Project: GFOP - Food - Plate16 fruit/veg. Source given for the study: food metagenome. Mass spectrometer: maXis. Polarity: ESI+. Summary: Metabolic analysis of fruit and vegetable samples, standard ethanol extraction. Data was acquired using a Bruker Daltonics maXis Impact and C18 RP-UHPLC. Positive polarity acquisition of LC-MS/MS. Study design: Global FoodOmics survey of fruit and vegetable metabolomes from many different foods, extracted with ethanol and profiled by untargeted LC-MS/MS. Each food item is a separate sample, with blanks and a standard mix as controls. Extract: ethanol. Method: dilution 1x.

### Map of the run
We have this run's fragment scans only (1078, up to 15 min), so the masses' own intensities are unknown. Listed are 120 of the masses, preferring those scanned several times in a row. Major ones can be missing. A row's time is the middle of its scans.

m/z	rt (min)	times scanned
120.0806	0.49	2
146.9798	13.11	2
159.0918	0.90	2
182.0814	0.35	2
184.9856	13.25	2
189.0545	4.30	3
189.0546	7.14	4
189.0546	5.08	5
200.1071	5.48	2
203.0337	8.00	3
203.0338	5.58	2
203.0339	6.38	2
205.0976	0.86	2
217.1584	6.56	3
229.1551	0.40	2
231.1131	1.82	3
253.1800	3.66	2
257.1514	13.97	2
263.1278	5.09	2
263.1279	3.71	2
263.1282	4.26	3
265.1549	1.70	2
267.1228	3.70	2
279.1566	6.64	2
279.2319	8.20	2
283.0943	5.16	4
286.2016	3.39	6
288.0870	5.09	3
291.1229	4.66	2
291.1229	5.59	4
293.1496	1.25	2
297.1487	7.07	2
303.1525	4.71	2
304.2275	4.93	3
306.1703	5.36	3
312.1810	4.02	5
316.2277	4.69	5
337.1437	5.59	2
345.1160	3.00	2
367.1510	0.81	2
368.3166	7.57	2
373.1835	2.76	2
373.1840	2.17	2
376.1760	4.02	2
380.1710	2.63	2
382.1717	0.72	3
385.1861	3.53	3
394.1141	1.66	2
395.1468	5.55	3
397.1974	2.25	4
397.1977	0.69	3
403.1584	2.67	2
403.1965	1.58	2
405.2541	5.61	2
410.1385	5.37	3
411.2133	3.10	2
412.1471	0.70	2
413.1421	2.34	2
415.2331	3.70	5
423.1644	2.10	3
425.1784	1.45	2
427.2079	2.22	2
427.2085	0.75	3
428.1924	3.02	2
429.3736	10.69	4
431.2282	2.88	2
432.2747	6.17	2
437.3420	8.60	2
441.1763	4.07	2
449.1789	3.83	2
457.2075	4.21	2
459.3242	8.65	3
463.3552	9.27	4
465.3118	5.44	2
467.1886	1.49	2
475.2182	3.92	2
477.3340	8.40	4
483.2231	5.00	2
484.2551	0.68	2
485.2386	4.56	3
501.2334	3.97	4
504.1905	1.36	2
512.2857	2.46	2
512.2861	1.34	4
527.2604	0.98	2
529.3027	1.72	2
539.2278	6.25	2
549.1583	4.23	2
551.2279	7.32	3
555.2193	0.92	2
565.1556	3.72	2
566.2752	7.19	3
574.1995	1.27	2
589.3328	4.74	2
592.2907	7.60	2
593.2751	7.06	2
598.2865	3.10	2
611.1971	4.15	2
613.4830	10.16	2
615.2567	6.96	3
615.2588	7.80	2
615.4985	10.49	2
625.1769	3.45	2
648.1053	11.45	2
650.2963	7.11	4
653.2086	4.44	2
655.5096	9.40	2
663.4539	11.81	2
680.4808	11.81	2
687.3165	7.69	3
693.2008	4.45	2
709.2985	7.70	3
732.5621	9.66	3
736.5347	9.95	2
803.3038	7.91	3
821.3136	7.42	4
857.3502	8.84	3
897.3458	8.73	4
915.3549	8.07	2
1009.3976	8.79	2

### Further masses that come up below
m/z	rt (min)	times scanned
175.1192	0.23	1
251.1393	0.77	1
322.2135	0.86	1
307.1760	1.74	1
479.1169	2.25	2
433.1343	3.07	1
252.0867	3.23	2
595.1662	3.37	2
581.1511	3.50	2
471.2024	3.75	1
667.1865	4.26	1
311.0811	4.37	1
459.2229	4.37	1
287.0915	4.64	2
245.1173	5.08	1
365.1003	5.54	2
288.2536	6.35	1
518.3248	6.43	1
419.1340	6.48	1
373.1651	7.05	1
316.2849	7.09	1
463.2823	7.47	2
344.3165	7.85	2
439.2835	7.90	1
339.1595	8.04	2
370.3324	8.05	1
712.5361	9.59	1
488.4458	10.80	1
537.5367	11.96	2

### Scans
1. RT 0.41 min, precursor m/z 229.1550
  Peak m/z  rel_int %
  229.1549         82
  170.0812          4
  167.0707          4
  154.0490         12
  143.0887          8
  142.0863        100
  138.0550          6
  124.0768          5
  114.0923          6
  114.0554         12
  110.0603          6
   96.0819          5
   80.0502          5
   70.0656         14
[M]+ of C11H21N2O3; best candidate, uncertain: Tmap, CC(C(=O)N1CCCC1C(=O)[O-])[N+](C)(C)C. (p = 0.65).
Possible structures (probability): Tmap, CC(C(=O)N1CCCC1C(=O)[O-])[N+](C)(C)C as [M]+, p=0.65; C[N+](C)(C)CCC(=O)N1CCCC1C(=O)O as [M]+ (in silico), p=0.03; something else, p=0.32
Assigned peaks: 70.0656: C4H8N+; 80.0502: C5H6N+; 110.0603: C6H8NO+; 114.0554: C5H8NO2+; 142.0863: C7H12NO2+ (loss of C4H9NO); 170.0812: C8H12NO3+ (loss of C3H9N); 229.1549: C11H21N2O3+ (precursor)

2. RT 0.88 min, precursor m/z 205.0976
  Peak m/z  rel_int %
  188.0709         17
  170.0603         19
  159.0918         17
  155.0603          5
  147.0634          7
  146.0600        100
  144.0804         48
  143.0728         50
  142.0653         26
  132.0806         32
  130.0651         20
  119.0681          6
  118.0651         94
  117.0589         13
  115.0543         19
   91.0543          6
Level 2: Tryptophan | C11H12N2O2 | [M+H]+ | NC(Cc1c[nH]c2ccccc12)C(=O)O.
Assigned peaks: 91.0543: C7H7+; 115.0543: C9H7+ (loss of C2H6N2O2); 118.0651: C8H8N+ (loss of C3H5NO2); 130.0651: C9H8N+ indolylmethyl (quinolinium); 132.0806: C9H10N+ (loss of C2H3NO2); 142.0653: C10H8N+ (loss of CH5NO2); 143.0728: C10H9N+•; 144.0804: C10H10N+ (loss of CH3NO2); 146.0600: C9H8NO+ (loss of C2H5NO); 159.0918: C10H11N2+ tryptophan immonium; 170.0603: C11H8NO+ (loss of H2O + NH3); 188.0709: C11H10NO2+ (loss of NH3)

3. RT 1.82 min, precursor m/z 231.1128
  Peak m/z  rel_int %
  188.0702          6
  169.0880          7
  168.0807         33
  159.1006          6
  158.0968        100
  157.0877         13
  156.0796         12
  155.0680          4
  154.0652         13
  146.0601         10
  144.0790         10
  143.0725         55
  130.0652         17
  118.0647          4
[M+H]+, C13H14N2O2, CC1NC(C(=O)O)Cc2c1[nH]c1ccccc21, Tetrahydroharman-3-carboxylic acid [level 2].
Assigned peaks: 118.0647: C8H8N+; 130.0652: C9H8N+ indolylmethyl (quinolinium); 143.0725: C10H9N+•; 146.0601: C9H8NO+ (loss of C4H7NO); 154.0652: C11H8N+ (loss of C2H7NO2); 156.0796: C11H10N+ (loss of C2H5NO2); 157.0877: C11H11N+•; 158.0968: C11H12N+ (loss of C2H3NO2); 168.0807: C12H10N+ (loss of CH5NO2); 188.0702: C11H10NO2+ (loss of C2H5N)

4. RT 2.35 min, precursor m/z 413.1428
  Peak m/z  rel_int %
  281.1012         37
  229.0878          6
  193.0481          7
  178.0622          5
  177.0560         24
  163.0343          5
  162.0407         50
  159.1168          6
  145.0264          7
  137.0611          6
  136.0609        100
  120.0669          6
[M+H]+ of C15H20N6O8, probably N6-Threonylcarbamoyladenosine, CC(O)C(NC(=O)Nc1ncnc2c1ncn2C1OC(CO)C(O)C1O)C(=O)O. (p = 0.74).
Possible structures for C15H20N6O8 [M+H]+ (probability): N6-Threonylcarbamoyladenosine, CC(O)C(NC(=O)Nc1ncnc2c1ncn2C1OC(CO)C(O)C1O)C(=O)O, p=0.74; something else, p=0.26
Assigned peaks: 162.0407: C6H4N5O+; 163.0343: C4H7N2O5+

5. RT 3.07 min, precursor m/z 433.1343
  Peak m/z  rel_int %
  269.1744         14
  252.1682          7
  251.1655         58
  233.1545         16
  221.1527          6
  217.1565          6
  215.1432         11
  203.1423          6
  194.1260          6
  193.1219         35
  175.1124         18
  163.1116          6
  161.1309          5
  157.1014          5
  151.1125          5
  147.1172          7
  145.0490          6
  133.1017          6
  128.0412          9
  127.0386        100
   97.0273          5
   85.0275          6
Likely Licoagroside B, Cc1occc(=O)c1OC1OC(COC(=O)CC(C)(O)CC(=O)O)C(O)C(O)C1O or a close isomer (C18H24O12, [M+H]+). (p = 0.77).
Possible structures for C18H24O12 [M+H]+ (probability): Licoagroside B, Cc1occc(=O)c1OC1OC(COC(=O)CC(C)(O)CC(=O)O)C(O)C(O)C1O, p=0.21; something else, p=0.79
Assigned peaks: 85.0275: C4H5O2+; 97.0273: C5H5O2+; 127.0386: C6H7O3+; 133.1017: C10H13+; 145.0490: C6H9O4+; 147.1172: C11H15+; 157.1014: C12H13+; 163.1116: C11H15O+; 175.1124: C12H15O+; 193.1219: C12H17O2+; 203.1423: C14H19O+; 215.1432: C15H19O+; 221.1527: C14H21O2+

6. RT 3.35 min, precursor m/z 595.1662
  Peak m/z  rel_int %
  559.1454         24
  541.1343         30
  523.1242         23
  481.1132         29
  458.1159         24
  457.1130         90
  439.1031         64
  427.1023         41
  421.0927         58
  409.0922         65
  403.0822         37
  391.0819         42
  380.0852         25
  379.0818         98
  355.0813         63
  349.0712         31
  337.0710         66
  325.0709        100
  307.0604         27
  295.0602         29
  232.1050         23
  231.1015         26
Vicenin 2, C27H30O15, [M+H]+, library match (level 2). SMILES O=c1cc(-c2ccc(O)cc2)oc2c(C3OC(CO)C(O)C(O)C3O)c(O)c(C3OC(CO)C(O)C(O)C3O)c(O)c12 Ambiguous: 5,7-dihydroxy-3-(4-hydroxyphenyl)-6,8-bis[3,4,5-trihydroxy-6-(hydroxymethyl)oxan-2-yl]chromen-4-one (O=c1c(-c2ccc(O)cc2)coc2c(C3OC(CO)C(O)C(O)C3O)c(O)c(C3OC(CO)C(O)C(O)C3O)c(O)c12) fits too.
Assigned peaks: 295.0602: C17H11O5+; 307.0604: C18H11O5+; 325.0709: C18H13O6+; 337.0710: C19H13O6+; 355.0813: C19H15O7+; 427.1023: C22H19O9+; 457.1130: C23H21O10+; 481.1132: C25H21O10+; 523.1242: C27H23O11+; 541.1343: C27H25O12+ (loss of 3 H2O); 559.1454: C27H27O13+ (loss of 2 H2O)

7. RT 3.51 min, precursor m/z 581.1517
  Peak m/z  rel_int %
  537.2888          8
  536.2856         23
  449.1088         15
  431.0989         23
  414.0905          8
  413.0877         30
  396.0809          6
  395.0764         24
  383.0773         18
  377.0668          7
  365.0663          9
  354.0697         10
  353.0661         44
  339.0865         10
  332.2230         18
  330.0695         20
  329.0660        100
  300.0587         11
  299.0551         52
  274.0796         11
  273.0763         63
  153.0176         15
C26H28O15, [M+H]+: 2''-O-beta-D-Xylopyranosylorientin or an isomer (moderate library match). O=c1cc(-c2ccc(O)c(O)c2)oc2c(C3OC(CO)C(O)C(O)C3OC3OCC(O)C(O)C3O)c(O)cc(O)c12.
Assigned peaks: 299.0551: C16H11O6+; 329.0660: C17H13O7+; 339.0865: C19H15O6+; 353.0661: C19H13O7+; 383.0773: C20H15O8+; 413.0877: C21H17O9+; 449.1088: C21H21O11+

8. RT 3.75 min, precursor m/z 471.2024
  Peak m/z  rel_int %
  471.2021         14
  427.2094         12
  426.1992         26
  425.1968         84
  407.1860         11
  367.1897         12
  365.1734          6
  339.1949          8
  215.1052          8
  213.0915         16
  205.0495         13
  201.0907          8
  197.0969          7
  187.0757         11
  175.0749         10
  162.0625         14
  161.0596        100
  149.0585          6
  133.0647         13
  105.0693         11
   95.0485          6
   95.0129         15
C26H30O8, [M+H]+: Limonin or an isomer (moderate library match). CC1(C)OC2CC(=O)OCC23C1CC(=O)C1(C)C3CCC2(C)C(c3ccoc3)OC(=O)C3OC321.
Assigned peaks: 95.0129: C5H3O2+; 95.0485: C6H7O+; 105.0693: C8H9+; 133.0647: C9H9O+; 149.0585: C9H9O2+; 161.0596: C10H9O2+; 175.0749: C11H11O2+; 187.0757: C12H11O2+; 201.0907: C13H13O2+; 205.0495: C11H9O4+; 213.0915: C14H13O2+; 339.1949: C22H27O3+; 365.1734: C23H25O4+; 367.1897: C23H27O4+; 407.1860: C25H27O5+ (loss of CH2O2 + H2O); 425.1968: C25H29O6+ (loss of CH2O2); 427.2094: C25H31O6+ (loss of CO2); 471.2021: C26H31O8+ (precursor)

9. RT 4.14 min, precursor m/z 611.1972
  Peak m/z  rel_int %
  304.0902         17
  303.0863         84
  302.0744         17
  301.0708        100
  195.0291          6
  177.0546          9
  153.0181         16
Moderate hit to Hesperidin, COc1ccc(C2CC(=O)c3c(O)cc(OC4OC(COC5OC(C)C(O)C(O)C5O)C(O)C(O)C4O)cc3O2)cc1O; C28H34O15 as [M+H]+. The formula is firmer than the structure. Ambiguous: Neohesperidin (COc1ccc(C2CC(=O)c3c(O)cc(OC4OC(CO)C(O)C(O)C4OC4OC(C)C(O)C(O)C4O)cc3O2)cc1O) fits too.
Assigned peaks: 153.0181: C7H5O4+; 177.0546: C10H9O3+; 195.0291: C9H7O5+; 301.0708: C16H13O6+; 303.0863: C16H15O6+

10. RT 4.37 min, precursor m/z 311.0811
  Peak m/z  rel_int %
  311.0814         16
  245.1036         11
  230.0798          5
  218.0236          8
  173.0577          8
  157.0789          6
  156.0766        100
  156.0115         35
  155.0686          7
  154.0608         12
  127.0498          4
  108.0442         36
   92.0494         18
[M+H]+ of C12H14N4O4S, probably Sulfadimethoxine, COc1cc(NS(=O)(=O)c2ccc(N)cc2)nc(OC)n1. (p = 0.79).
Possible structures for C12H14N4O4S [M+H]+ (probability): Sulfadimethoxine, COc1cc(NS(=O)(=O)c2ccc(N)cc2)nc(OC)n1, p=0.79; sulphamoprine, COc1cc(OC)nc(NS(=O)(=O)c2ccc(N)cc2)n1, p=0.09; Sulfadoxine, COc1ncnc(NS(=O)(=O)c2ccc(N)cc2)c1OC, p=0.05; something else, p=0.07
Assigned peaks: 92.0494: C6H6N+; 108.0442: C6H6NO+; 127.0498: C5H7N2O2+; 154.0608: C6H8N3O2+; 156.0115: C6H6NO2S+; 156.0766: C6H10N3O2+; 218.0236: C6H8N3O4S+ (loss of C6H7N); 245.1036: C12H13N4O2+ (loss of H2O2S); 311.0814: C12H15N4O4S+ (precursor)

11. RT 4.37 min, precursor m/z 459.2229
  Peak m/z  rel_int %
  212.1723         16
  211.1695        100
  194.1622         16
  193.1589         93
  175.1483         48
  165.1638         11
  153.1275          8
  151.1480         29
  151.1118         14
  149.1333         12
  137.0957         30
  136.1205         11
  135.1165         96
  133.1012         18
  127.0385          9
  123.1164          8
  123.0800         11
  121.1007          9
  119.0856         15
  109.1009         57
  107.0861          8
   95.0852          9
[M+H]+ of C22H34O10; a weak lead is CC1=CC(=O)CC(C)(C)C1CCC(C)OC1OC(COC(=O)CC(=O)O)C(O)C(O)C1O or something close to it. (p = 0.68). Likely class: Fatty Acyls.
Assigned peaks: 95.0852: C7H11+; 107.0861: C8H11+; 109.1009: C8H13+; 119.0856: C9H11+; 121.1007: C9H13+; 123.0800: C8H11O+; 123.1164: C9H15+; 127.0385: C6H7O3+; 133.1012: C10H13+; 135.1165: C10H15+; 137.0957: C9H13O+; 151.1118: C10H15O+; 151.1480: C11H19+; 153.1275: C10H17O+; 165.1638: C12H21+; 175.1483: C13H19+; 193.1589: C13H21O+; 211.1695: C13H23O2+

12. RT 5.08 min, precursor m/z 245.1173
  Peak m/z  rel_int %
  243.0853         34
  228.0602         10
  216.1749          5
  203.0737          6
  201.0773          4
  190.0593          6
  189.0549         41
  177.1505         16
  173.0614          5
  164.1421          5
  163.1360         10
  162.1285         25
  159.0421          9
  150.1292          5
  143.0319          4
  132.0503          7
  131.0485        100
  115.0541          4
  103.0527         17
Likely Osthole, COc1ccc2ccc(=O)oc2c1CC=C(C)C or a close isomer (C15H16O3, [M+H]+). (p = 0.76).
Possible structures (probability): Osthole, COc1ccc2ccc(=O)oc2c1CC=C(C)C as [M+H]+, p=0.39; 7-methoxy-8-(3-methylbut-3-enyl)chromen-2-one, C=C(C)CCc1c(OC)ccc2ccc(=O)oc12 as [M+H]+, p=0.07; COc1ccc2ccc(=O)oc2c1CC(O)C(C)C as [M+H-H2O]+ (in silico), p=0.03; something else, p=0.51
Assigned peaks: 115.0541: C9H7+; 131.0485: C9H7O+; 189.0549: C11H9O3+ (loss of C4H8)

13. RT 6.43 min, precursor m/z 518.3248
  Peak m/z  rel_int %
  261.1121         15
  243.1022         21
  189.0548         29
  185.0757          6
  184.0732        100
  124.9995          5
Probably LPC 18:3, C26H48NO7P, as [M+H]+. (p = 0.81).
Assigned peaks: 124.9995: C2H6O4P+; 184.0732: C5H15NO4P+; 189.0548: C11H9O3+; 243.1022: C15H15O3+; 261.1121: C15H17O4+

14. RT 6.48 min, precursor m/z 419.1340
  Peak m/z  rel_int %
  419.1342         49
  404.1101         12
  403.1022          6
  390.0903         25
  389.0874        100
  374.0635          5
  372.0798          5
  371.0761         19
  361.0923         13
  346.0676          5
[M+H]+ of C21H22O9; a weak lead is 7-Hydroxy-3,3',4',5,6,8-hexamethoxyflavone, COc1ccc(-c2oc3c(OC)c(O)c(OC)c(OC)c3c(=O)c2OC)cc1OC or something close to it. (p = 0.53).
Assigned peaks: 361.0923: C18H17O8+ (loss of C3H6O); 371.0761: C19H15O8+; 389.0874: C19H17O9+ (loss of C2H6); 403.1022: C20H19O9+ (loss of CH4); 404.1101: C20H20O9+•; 419.1342: C21H23O9+ (precursor)

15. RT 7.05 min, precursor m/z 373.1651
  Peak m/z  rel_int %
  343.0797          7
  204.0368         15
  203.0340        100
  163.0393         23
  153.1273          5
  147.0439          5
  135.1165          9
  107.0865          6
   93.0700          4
[M+H]+ of C21H24O6, probably 6',7'-Dihydroxybergamottin, CC(=CCOc1c2ccoc2cc2oc(=O)ccc12)CCC(O)C(C)(C)O. (p = 0.71).
Possible structures for C21H24O6 [M+H]+ (probability): 6',7'-Dihydroxybergamottin, CC(=CCOc1c2ccoc2cc2oc(=O)ccc12)CCC(O)C(C)(C)O, p=0.71; CC(=CCOc1c2occc2cc2ccc(=O)oc12)CCC(O)C(C)(C)O, p=0.03; CC(=CCOc1cc(=O)oc2cc3occc3cc12)CCC(O)C(C)(C)O, p=0.03; something else, p=0.23
Assigned peaks: 93.0700: C7H9+; 135.1165: C10H15+; 147.0439: C9H7O2+; 153.1273: C10H17O+; 163.0393: C9H7O3+; 203.0340: C11H7O4+

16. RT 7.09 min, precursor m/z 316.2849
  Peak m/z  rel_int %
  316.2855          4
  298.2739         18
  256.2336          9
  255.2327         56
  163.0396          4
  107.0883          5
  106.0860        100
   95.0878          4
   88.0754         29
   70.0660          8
Likely N,N-bis(2-hydroxyethyl)tetradecanamide, CCCCCCCCCCCCCC(=O)N(CCO)CCO or a close isomer (C18H37NO3, [M+H]+). (p = 0.71). Likely class: Fatty Acyls.
Assigned peaks: 70.0660: C4H8N+; 88.0754: C4H10NO+; 106.0860: C4H12NO2+; 298.2739: C18H36NO2+ (loss of H2O); 316.2855: C18H38NO3+ (precursor)

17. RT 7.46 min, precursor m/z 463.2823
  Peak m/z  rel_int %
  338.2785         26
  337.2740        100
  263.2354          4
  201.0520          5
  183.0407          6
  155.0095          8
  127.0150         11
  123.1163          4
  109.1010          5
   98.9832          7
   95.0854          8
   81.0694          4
[M+H]+ of C23H43O7P; a weak lead is CCCCCC=CCC=CCCCCCCCC(=O)OCC(O)COP(=O)(O)OCC or something close to it. (p = 0.53).
Possible structures for C23H43O7P [M+H]+ (probability): CCCCCC=CCC=CCCCCCCCC(=O)OCC(O)COP(=O)(O)OCC, p=0.41; CCCCCC=CCC=CCCCCCCCC(=O)OC(CO)COP(=O)(O)OCC (in silico), p=0.05; something else, p=0.54
Assigned peaks: 81.0694: C6H9+; 95.0854: C7H11+; 98.9832: H4O4P+; 109.1010: C8H13+; 123.1163: C9H15+; 127.0150: C2H8O4P+; 155.0095: C3H8O5P+; 183.0407: C5H12O5P+; 201.0520: C5H14O6P+; 263.2354: C18H31O+; 337.2740: C21H37O3+

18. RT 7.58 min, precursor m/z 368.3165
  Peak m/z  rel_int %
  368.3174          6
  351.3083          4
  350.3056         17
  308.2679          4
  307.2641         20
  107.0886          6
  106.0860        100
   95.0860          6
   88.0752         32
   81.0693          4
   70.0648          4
A weak lead: FA 18:2 amide of diethanolamine, C22H41NO3, [M+H]+. (p = 0.69).
Assigned peaks: 70.0648: C4H8N+; 81.0693: C6H9+; 88.0752: C4H10NO+; 95.0860: C7H11+; 106.0860: C4H12NO2+; 350.3056: C22H40NO2+ (loss of H2O); 368.3174: C22H42NO3+ (precursor)

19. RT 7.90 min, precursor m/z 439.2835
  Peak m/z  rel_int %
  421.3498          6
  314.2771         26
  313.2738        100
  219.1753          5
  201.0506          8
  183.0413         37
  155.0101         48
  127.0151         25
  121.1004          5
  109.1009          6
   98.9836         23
[M+H]+ of C21H43O7P; a weak lead is CCCCCCCCCCCCCCCC(=O)OCC(O)COP(=O)(O)OCC or something close to it. (p = 0.67).
Assigned peaks: 98.9836: H4O4P+; 109.1009: C8H13+; 121.1004: C9H13+; 127.0151: C2H8O4P+; 155.0101: C3H8O5P+; 183.0413: C5H12O5P+; 313.2738: C19H37O3+

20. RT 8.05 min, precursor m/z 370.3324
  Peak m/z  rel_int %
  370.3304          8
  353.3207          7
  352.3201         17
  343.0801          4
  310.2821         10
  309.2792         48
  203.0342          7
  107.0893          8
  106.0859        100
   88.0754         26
Level 3: C22H43NO3 | [M+H]+ | FA 18:1 amide of diethanolamine or isomer.
Assigned peaks: 88.0754: C4H10NO+; 106.0859: C4H12NO2+; 309.2792: C20H37O2+ (loss of C2H7NO); 352.3201: C22H42NO2+ (loss of H2O); 370.3304: C22H44NO3+ (precursor)

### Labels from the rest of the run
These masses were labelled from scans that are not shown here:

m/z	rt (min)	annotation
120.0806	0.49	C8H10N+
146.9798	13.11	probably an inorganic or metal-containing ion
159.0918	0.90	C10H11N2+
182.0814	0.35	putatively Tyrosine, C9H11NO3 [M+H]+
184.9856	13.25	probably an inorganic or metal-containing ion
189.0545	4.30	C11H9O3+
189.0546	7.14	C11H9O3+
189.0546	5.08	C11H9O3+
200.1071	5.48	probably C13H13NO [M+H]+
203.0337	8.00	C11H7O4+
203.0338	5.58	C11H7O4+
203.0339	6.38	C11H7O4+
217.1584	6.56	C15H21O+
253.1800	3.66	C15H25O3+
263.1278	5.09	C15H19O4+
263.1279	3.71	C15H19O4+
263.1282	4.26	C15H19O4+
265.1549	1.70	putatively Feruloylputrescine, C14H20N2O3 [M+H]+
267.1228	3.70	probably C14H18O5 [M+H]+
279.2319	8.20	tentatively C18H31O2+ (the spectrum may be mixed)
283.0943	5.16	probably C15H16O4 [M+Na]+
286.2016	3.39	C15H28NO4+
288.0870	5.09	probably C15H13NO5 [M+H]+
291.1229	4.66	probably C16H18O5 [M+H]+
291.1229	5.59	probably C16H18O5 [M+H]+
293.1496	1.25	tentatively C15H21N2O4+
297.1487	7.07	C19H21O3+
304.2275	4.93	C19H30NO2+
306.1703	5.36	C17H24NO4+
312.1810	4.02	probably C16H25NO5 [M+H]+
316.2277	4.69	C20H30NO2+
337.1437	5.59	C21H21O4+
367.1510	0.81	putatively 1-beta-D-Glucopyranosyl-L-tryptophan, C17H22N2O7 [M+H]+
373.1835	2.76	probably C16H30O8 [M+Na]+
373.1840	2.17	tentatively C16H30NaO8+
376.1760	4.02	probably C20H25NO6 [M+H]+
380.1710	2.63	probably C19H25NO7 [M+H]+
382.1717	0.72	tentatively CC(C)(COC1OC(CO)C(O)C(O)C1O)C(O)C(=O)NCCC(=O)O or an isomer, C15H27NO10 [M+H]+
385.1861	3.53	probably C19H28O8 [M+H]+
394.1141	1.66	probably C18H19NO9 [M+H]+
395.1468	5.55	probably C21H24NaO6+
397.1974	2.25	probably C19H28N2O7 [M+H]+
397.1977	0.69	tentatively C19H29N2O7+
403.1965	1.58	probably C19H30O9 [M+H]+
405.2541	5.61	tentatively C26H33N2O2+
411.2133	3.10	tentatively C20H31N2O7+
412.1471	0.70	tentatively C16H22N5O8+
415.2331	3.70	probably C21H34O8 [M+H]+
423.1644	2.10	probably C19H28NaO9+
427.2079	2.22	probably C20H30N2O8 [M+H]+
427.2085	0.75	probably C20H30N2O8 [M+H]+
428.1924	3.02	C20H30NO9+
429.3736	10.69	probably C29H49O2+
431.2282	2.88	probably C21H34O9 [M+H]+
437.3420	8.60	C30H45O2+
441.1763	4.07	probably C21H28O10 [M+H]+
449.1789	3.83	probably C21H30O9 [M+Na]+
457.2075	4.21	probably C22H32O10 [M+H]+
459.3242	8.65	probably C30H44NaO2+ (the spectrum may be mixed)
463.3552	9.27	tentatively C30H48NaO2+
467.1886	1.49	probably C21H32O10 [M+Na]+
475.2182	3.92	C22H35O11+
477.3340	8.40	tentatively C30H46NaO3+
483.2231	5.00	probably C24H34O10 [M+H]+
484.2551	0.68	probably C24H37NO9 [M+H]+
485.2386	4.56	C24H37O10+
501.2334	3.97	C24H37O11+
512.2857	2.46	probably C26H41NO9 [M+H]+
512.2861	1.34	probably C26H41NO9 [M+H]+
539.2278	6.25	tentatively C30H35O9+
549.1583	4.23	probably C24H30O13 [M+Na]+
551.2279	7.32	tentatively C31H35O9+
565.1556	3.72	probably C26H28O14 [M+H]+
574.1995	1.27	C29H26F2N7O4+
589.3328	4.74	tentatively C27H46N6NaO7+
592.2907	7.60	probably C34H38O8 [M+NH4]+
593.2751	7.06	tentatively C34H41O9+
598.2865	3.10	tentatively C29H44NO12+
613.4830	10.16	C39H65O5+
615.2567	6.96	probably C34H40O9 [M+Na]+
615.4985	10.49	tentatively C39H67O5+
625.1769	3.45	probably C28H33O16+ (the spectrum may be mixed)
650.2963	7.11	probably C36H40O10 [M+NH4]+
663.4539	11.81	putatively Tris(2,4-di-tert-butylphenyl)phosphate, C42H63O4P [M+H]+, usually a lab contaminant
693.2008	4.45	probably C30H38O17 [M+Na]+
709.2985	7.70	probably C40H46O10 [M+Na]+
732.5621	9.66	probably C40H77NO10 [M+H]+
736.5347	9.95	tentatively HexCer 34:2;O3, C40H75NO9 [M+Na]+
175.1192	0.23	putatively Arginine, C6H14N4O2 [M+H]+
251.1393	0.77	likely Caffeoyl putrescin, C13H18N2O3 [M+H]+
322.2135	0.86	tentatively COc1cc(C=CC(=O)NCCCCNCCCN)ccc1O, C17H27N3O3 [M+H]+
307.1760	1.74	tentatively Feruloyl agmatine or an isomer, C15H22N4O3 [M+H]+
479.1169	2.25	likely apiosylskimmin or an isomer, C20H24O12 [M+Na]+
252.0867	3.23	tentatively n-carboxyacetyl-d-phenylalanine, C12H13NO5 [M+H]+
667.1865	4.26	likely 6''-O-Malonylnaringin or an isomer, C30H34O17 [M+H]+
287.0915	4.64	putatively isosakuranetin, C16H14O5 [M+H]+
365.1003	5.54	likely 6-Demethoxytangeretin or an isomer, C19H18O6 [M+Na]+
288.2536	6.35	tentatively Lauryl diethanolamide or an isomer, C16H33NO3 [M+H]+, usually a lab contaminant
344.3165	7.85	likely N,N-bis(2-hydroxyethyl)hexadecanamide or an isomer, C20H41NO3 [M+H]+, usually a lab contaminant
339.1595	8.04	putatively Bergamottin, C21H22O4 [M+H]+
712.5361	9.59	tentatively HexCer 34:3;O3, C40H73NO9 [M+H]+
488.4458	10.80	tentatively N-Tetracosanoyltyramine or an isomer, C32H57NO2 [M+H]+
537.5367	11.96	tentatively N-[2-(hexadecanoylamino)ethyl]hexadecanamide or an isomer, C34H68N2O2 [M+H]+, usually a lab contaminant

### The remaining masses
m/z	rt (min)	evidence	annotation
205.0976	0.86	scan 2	putatively Tryptophan, C11H12N2O2 [M+H]+
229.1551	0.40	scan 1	tentatively Tmap, C11H21N2O3 [M]+
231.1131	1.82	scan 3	putatively Tetrahydroharman-3-carboxylic acid, C13H14N2O2 [M+H]+
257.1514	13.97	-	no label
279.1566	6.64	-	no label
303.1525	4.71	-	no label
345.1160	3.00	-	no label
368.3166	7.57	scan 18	tentatively FA 18:2 amide of diethanolamine, C22H41NO3 [M+H]+, usually a lab contaminant
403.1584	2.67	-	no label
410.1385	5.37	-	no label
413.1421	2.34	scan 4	likely N6-Threonylcarbamoyladenosine, C15H20N6O8 [M+H]+
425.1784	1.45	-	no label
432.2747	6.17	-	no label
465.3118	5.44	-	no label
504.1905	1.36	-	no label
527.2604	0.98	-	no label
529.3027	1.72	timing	probably [2M+H]+ of the molecule that gives 265.1549 (putatively Feruloylputrescine)
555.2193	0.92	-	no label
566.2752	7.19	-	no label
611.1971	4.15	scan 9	tentatively Hesperidin or an isomer, C28H34O15 [M+H]+
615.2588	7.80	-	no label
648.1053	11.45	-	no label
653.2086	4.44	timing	probably [M+H-H2O]+ of the molecule that gives 693.2008 (C30H38O17)
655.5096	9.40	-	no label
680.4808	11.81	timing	probably [M+NH4]+ of the molecule that gives 663.4539 (putatively Tris(2,4-di-tert-butylphenyl)phosphate), usually a lab contaminant
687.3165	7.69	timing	probably [M+H]+ of the molecule that gives 709.2985 (C40H46O10)
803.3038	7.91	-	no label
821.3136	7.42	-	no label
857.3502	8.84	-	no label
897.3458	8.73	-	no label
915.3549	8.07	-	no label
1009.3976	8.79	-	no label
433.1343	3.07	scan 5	likely Licoagroside B or an isomer, C18H24O12 [M+H]+
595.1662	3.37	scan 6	putatively Vicenin 2 or an isomer, C27H30O15 [M+H]+
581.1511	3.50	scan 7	tentatively 2''-O-beta-D-Xylopyranosylorientin or an isomer, C26H28O15 [M+H]+
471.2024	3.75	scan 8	tentatively Limonin or an isomer, C26H30O8 [M+H]+
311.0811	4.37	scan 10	likely Sulfadimethoxine, C12H14N4O4S [M+H]+, often an added standard
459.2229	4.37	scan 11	tentatively CC1=CC(=O)CC(C)(C)C1CCC(C)OC1OC(COC(=O)CC(=O)O)C(O)C(O)C1O or an isomer, C22H34O10 [M+H]+
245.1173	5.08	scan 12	likely Osthole or an isomer, C15H16O3 [M+H]+
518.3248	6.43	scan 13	likely LPC 18:3, C26H48NO7P [M+H]+
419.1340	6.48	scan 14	tentatively 7-Hydroxy-3,3',4',5,6,8-hexamethoxyflavone or an isomer, C21H22O9 [M+H]+
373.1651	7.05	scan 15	likely 6',7'-Dihydroxybergamottin, C21H24O6 [M+H]+
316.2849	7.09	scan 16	likely N,N-bis(2-hydroxyethyl)tetradecanamide or an isomer, C18H37NO3 [M+H]+, usually a lab contaminant
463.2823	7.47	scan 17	tentatively CCCCCC=CCC=CCCCCCCCC(=O)OCC(O)COP(=O)(O)OCC or an isomer, C23H43O7P [M+H]+
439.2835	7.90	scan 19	tentatively CCCCCCCCCCCCCCCC(=O)OCC(O)COP(=O)(O)OCC or an isomer, C21H43O7P [M+H]+
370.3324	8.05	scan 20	tentatively FA 18:1 amide of diethanolamine or an isomer, C22H43NO3 [M+H]+, usually a lab contaminant

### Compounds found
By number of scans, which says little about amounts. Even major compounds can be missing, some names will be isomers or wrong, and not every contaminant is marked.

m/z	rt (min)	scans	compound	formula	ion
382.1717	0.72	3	tentatively CC(C)(COC1OC(CO)C(O)C(O)C1O)C(O)C(=O)NCCC(=O)O or an isomer	C15H27NO10	[M+H]+
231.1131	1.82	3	putatively Tetrahydroharman-3-carboxylic acid	C13H14N2O2	[M+H]+
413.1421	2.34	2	likely N6-Threonylcarbamoyladenosine	C15H20N6O8	[M+H]+
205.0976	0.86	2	putatively Tryptophan	C11H12N2O2	[M+H]+
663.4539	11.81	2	putatively Tris(2,4-di-tert-butylphenyl)phosphate, usually a lab contaminant	C42H63O4P	[M+H]+
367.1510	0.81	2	putatively 1-beta-D-Glucopyranosyl-L-tryptophan	C17H22N2O7	[M+H]+
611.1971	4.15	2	tentatively Hesperidin or an isomer	C28H34O15	[M+H]+
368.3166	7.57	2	tentatively FA 18:2 amide of diethanolamine, usually a lab contaminant	C22H41NO3	[M+H]+
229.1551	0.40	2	tentatively Tmap	C11H21N2O3	[M]+
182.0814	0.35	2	putatively Tyrosine	C9H11NO3	[M+H]+
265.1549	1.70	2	putatively Feruloylputrescine	C14H20N2O3	[M+H]+
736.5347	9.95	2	tentatively HexCer 34:2;O3	C40H75NO9	[M+Na]+
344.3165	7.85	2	likely N,N-bis(2-hydroxyethyl)hexadecanamide or an isomer, usually a lab contaminant	C20H41NO3	[M+H]+
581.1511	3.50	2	tentatively 2''-O-beta-D-Xylopyranosylorientin or an isomer	C26H28O15	[M+H]+
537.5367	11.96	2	tentatively N-[2-(hexadecanoylamino)ethyl]hexadecanamide or an isomer, usually a lab contaminant	C34H68N2O2	[M+H]+
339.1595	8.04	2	putatively Bergamottin	C21H22O4	[M+H]+
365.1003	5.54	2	likely 6-Demethoxytangeretin or an isomer	C19H18O6	[M+Na]+
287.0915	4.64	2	putatively isosakuranetin	C16H14O5	[M+H]+
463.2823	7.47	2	tentatively CCCCCC=CCC=CCCCCCCCC(=O)OCC(O)COP(=O)(O)OCC or an isomer	C23H43O7P	[M+H]+
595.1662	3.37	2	putatively Vicenin 2 or an isomer	C27H30O15	[M+H]+
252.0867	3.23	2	tentatively n-carboxyacetyl-d-phenylalanine	C12H13NO5	[M+H]+
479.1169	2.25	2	likely apiosylskimmin or an isomer	C20H24O12	[M+Na]+
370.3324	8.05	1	tentatively FA 18:1 amide of diethanolamine or an isomer, usually a lab contaminant	C22H43NO3	[M+H]+
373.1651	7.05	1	likely 6',7'-Dihydroxybergamottin	C21H24O6	[M+H]+
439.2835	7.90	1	tentatively CCCCCCCCCCCCCCCC(=O)OCC(O)COP(=O)(O)OCC or an isomer	C21H43O7P	[M+H]+
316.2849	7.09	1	likely N,N-bis(2-hydroxyethyl)tetradecanamide or an isomer, usually a lab contaminant	C18H37NO3	[M+H]+
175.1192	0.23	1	putatively Arginine	C6H14N4O2	[M+H]+
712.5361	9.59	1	tentatively HexCer 34:3;O3	C40H73NO9	[M+H]+
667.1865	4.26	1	likely 6''-O-Malonylnaringin or an isomer	C30H34O17	[M+H]+
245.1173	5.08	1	likely Osthole or an isomer	C15H16O3	[M+H]+
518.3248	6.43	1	likely LPC 18:3	C26H48NO7P	[M+H]+
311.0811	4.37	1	likely Sulfadimethoxine, often an added standard	C12H14N4O4S	[M+H]+
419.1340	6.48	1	tentatively 7-Hydroxy-3,3',4',5,6,8-hexamethoxyflavone or an isomer	C21H22O9	[M+H]+
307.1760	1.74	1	tentatively Feruloyl agmatine or an isomer	C15H22N4O3	[M+H]+
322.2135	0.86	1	tentatively COc1cc(C=CC(=O)NCCCCNCCCN)ccc1O	C17H27N3O3	[M+H]+
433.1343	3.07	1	likely Licoagroside B or an isomer	C18H24O12	[M+H]+
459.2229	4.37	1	tentatively CC1=CC(=O)CC(C)(C)C1CCC(C)OC1OC(COC(=O)CC(=O)O)C(O)C(O)C1O or an isomer	C22H34O10	[M+H]+
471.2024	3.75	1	tentatively Limonin or an isomer	C26H30O8	[M+H]+
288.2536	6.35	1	tentatively Lauryl diethanolamide or an isomer, usually a lab contaminant	C16H33NO3	[M+H]+
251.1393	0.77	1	likely Caffeoyl putrescin	C13H18N2O3	[M+H]+
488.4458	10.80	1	tentatively N-Tetracosanoyltyramine or an isomer	C32H57NO2	[M+H]+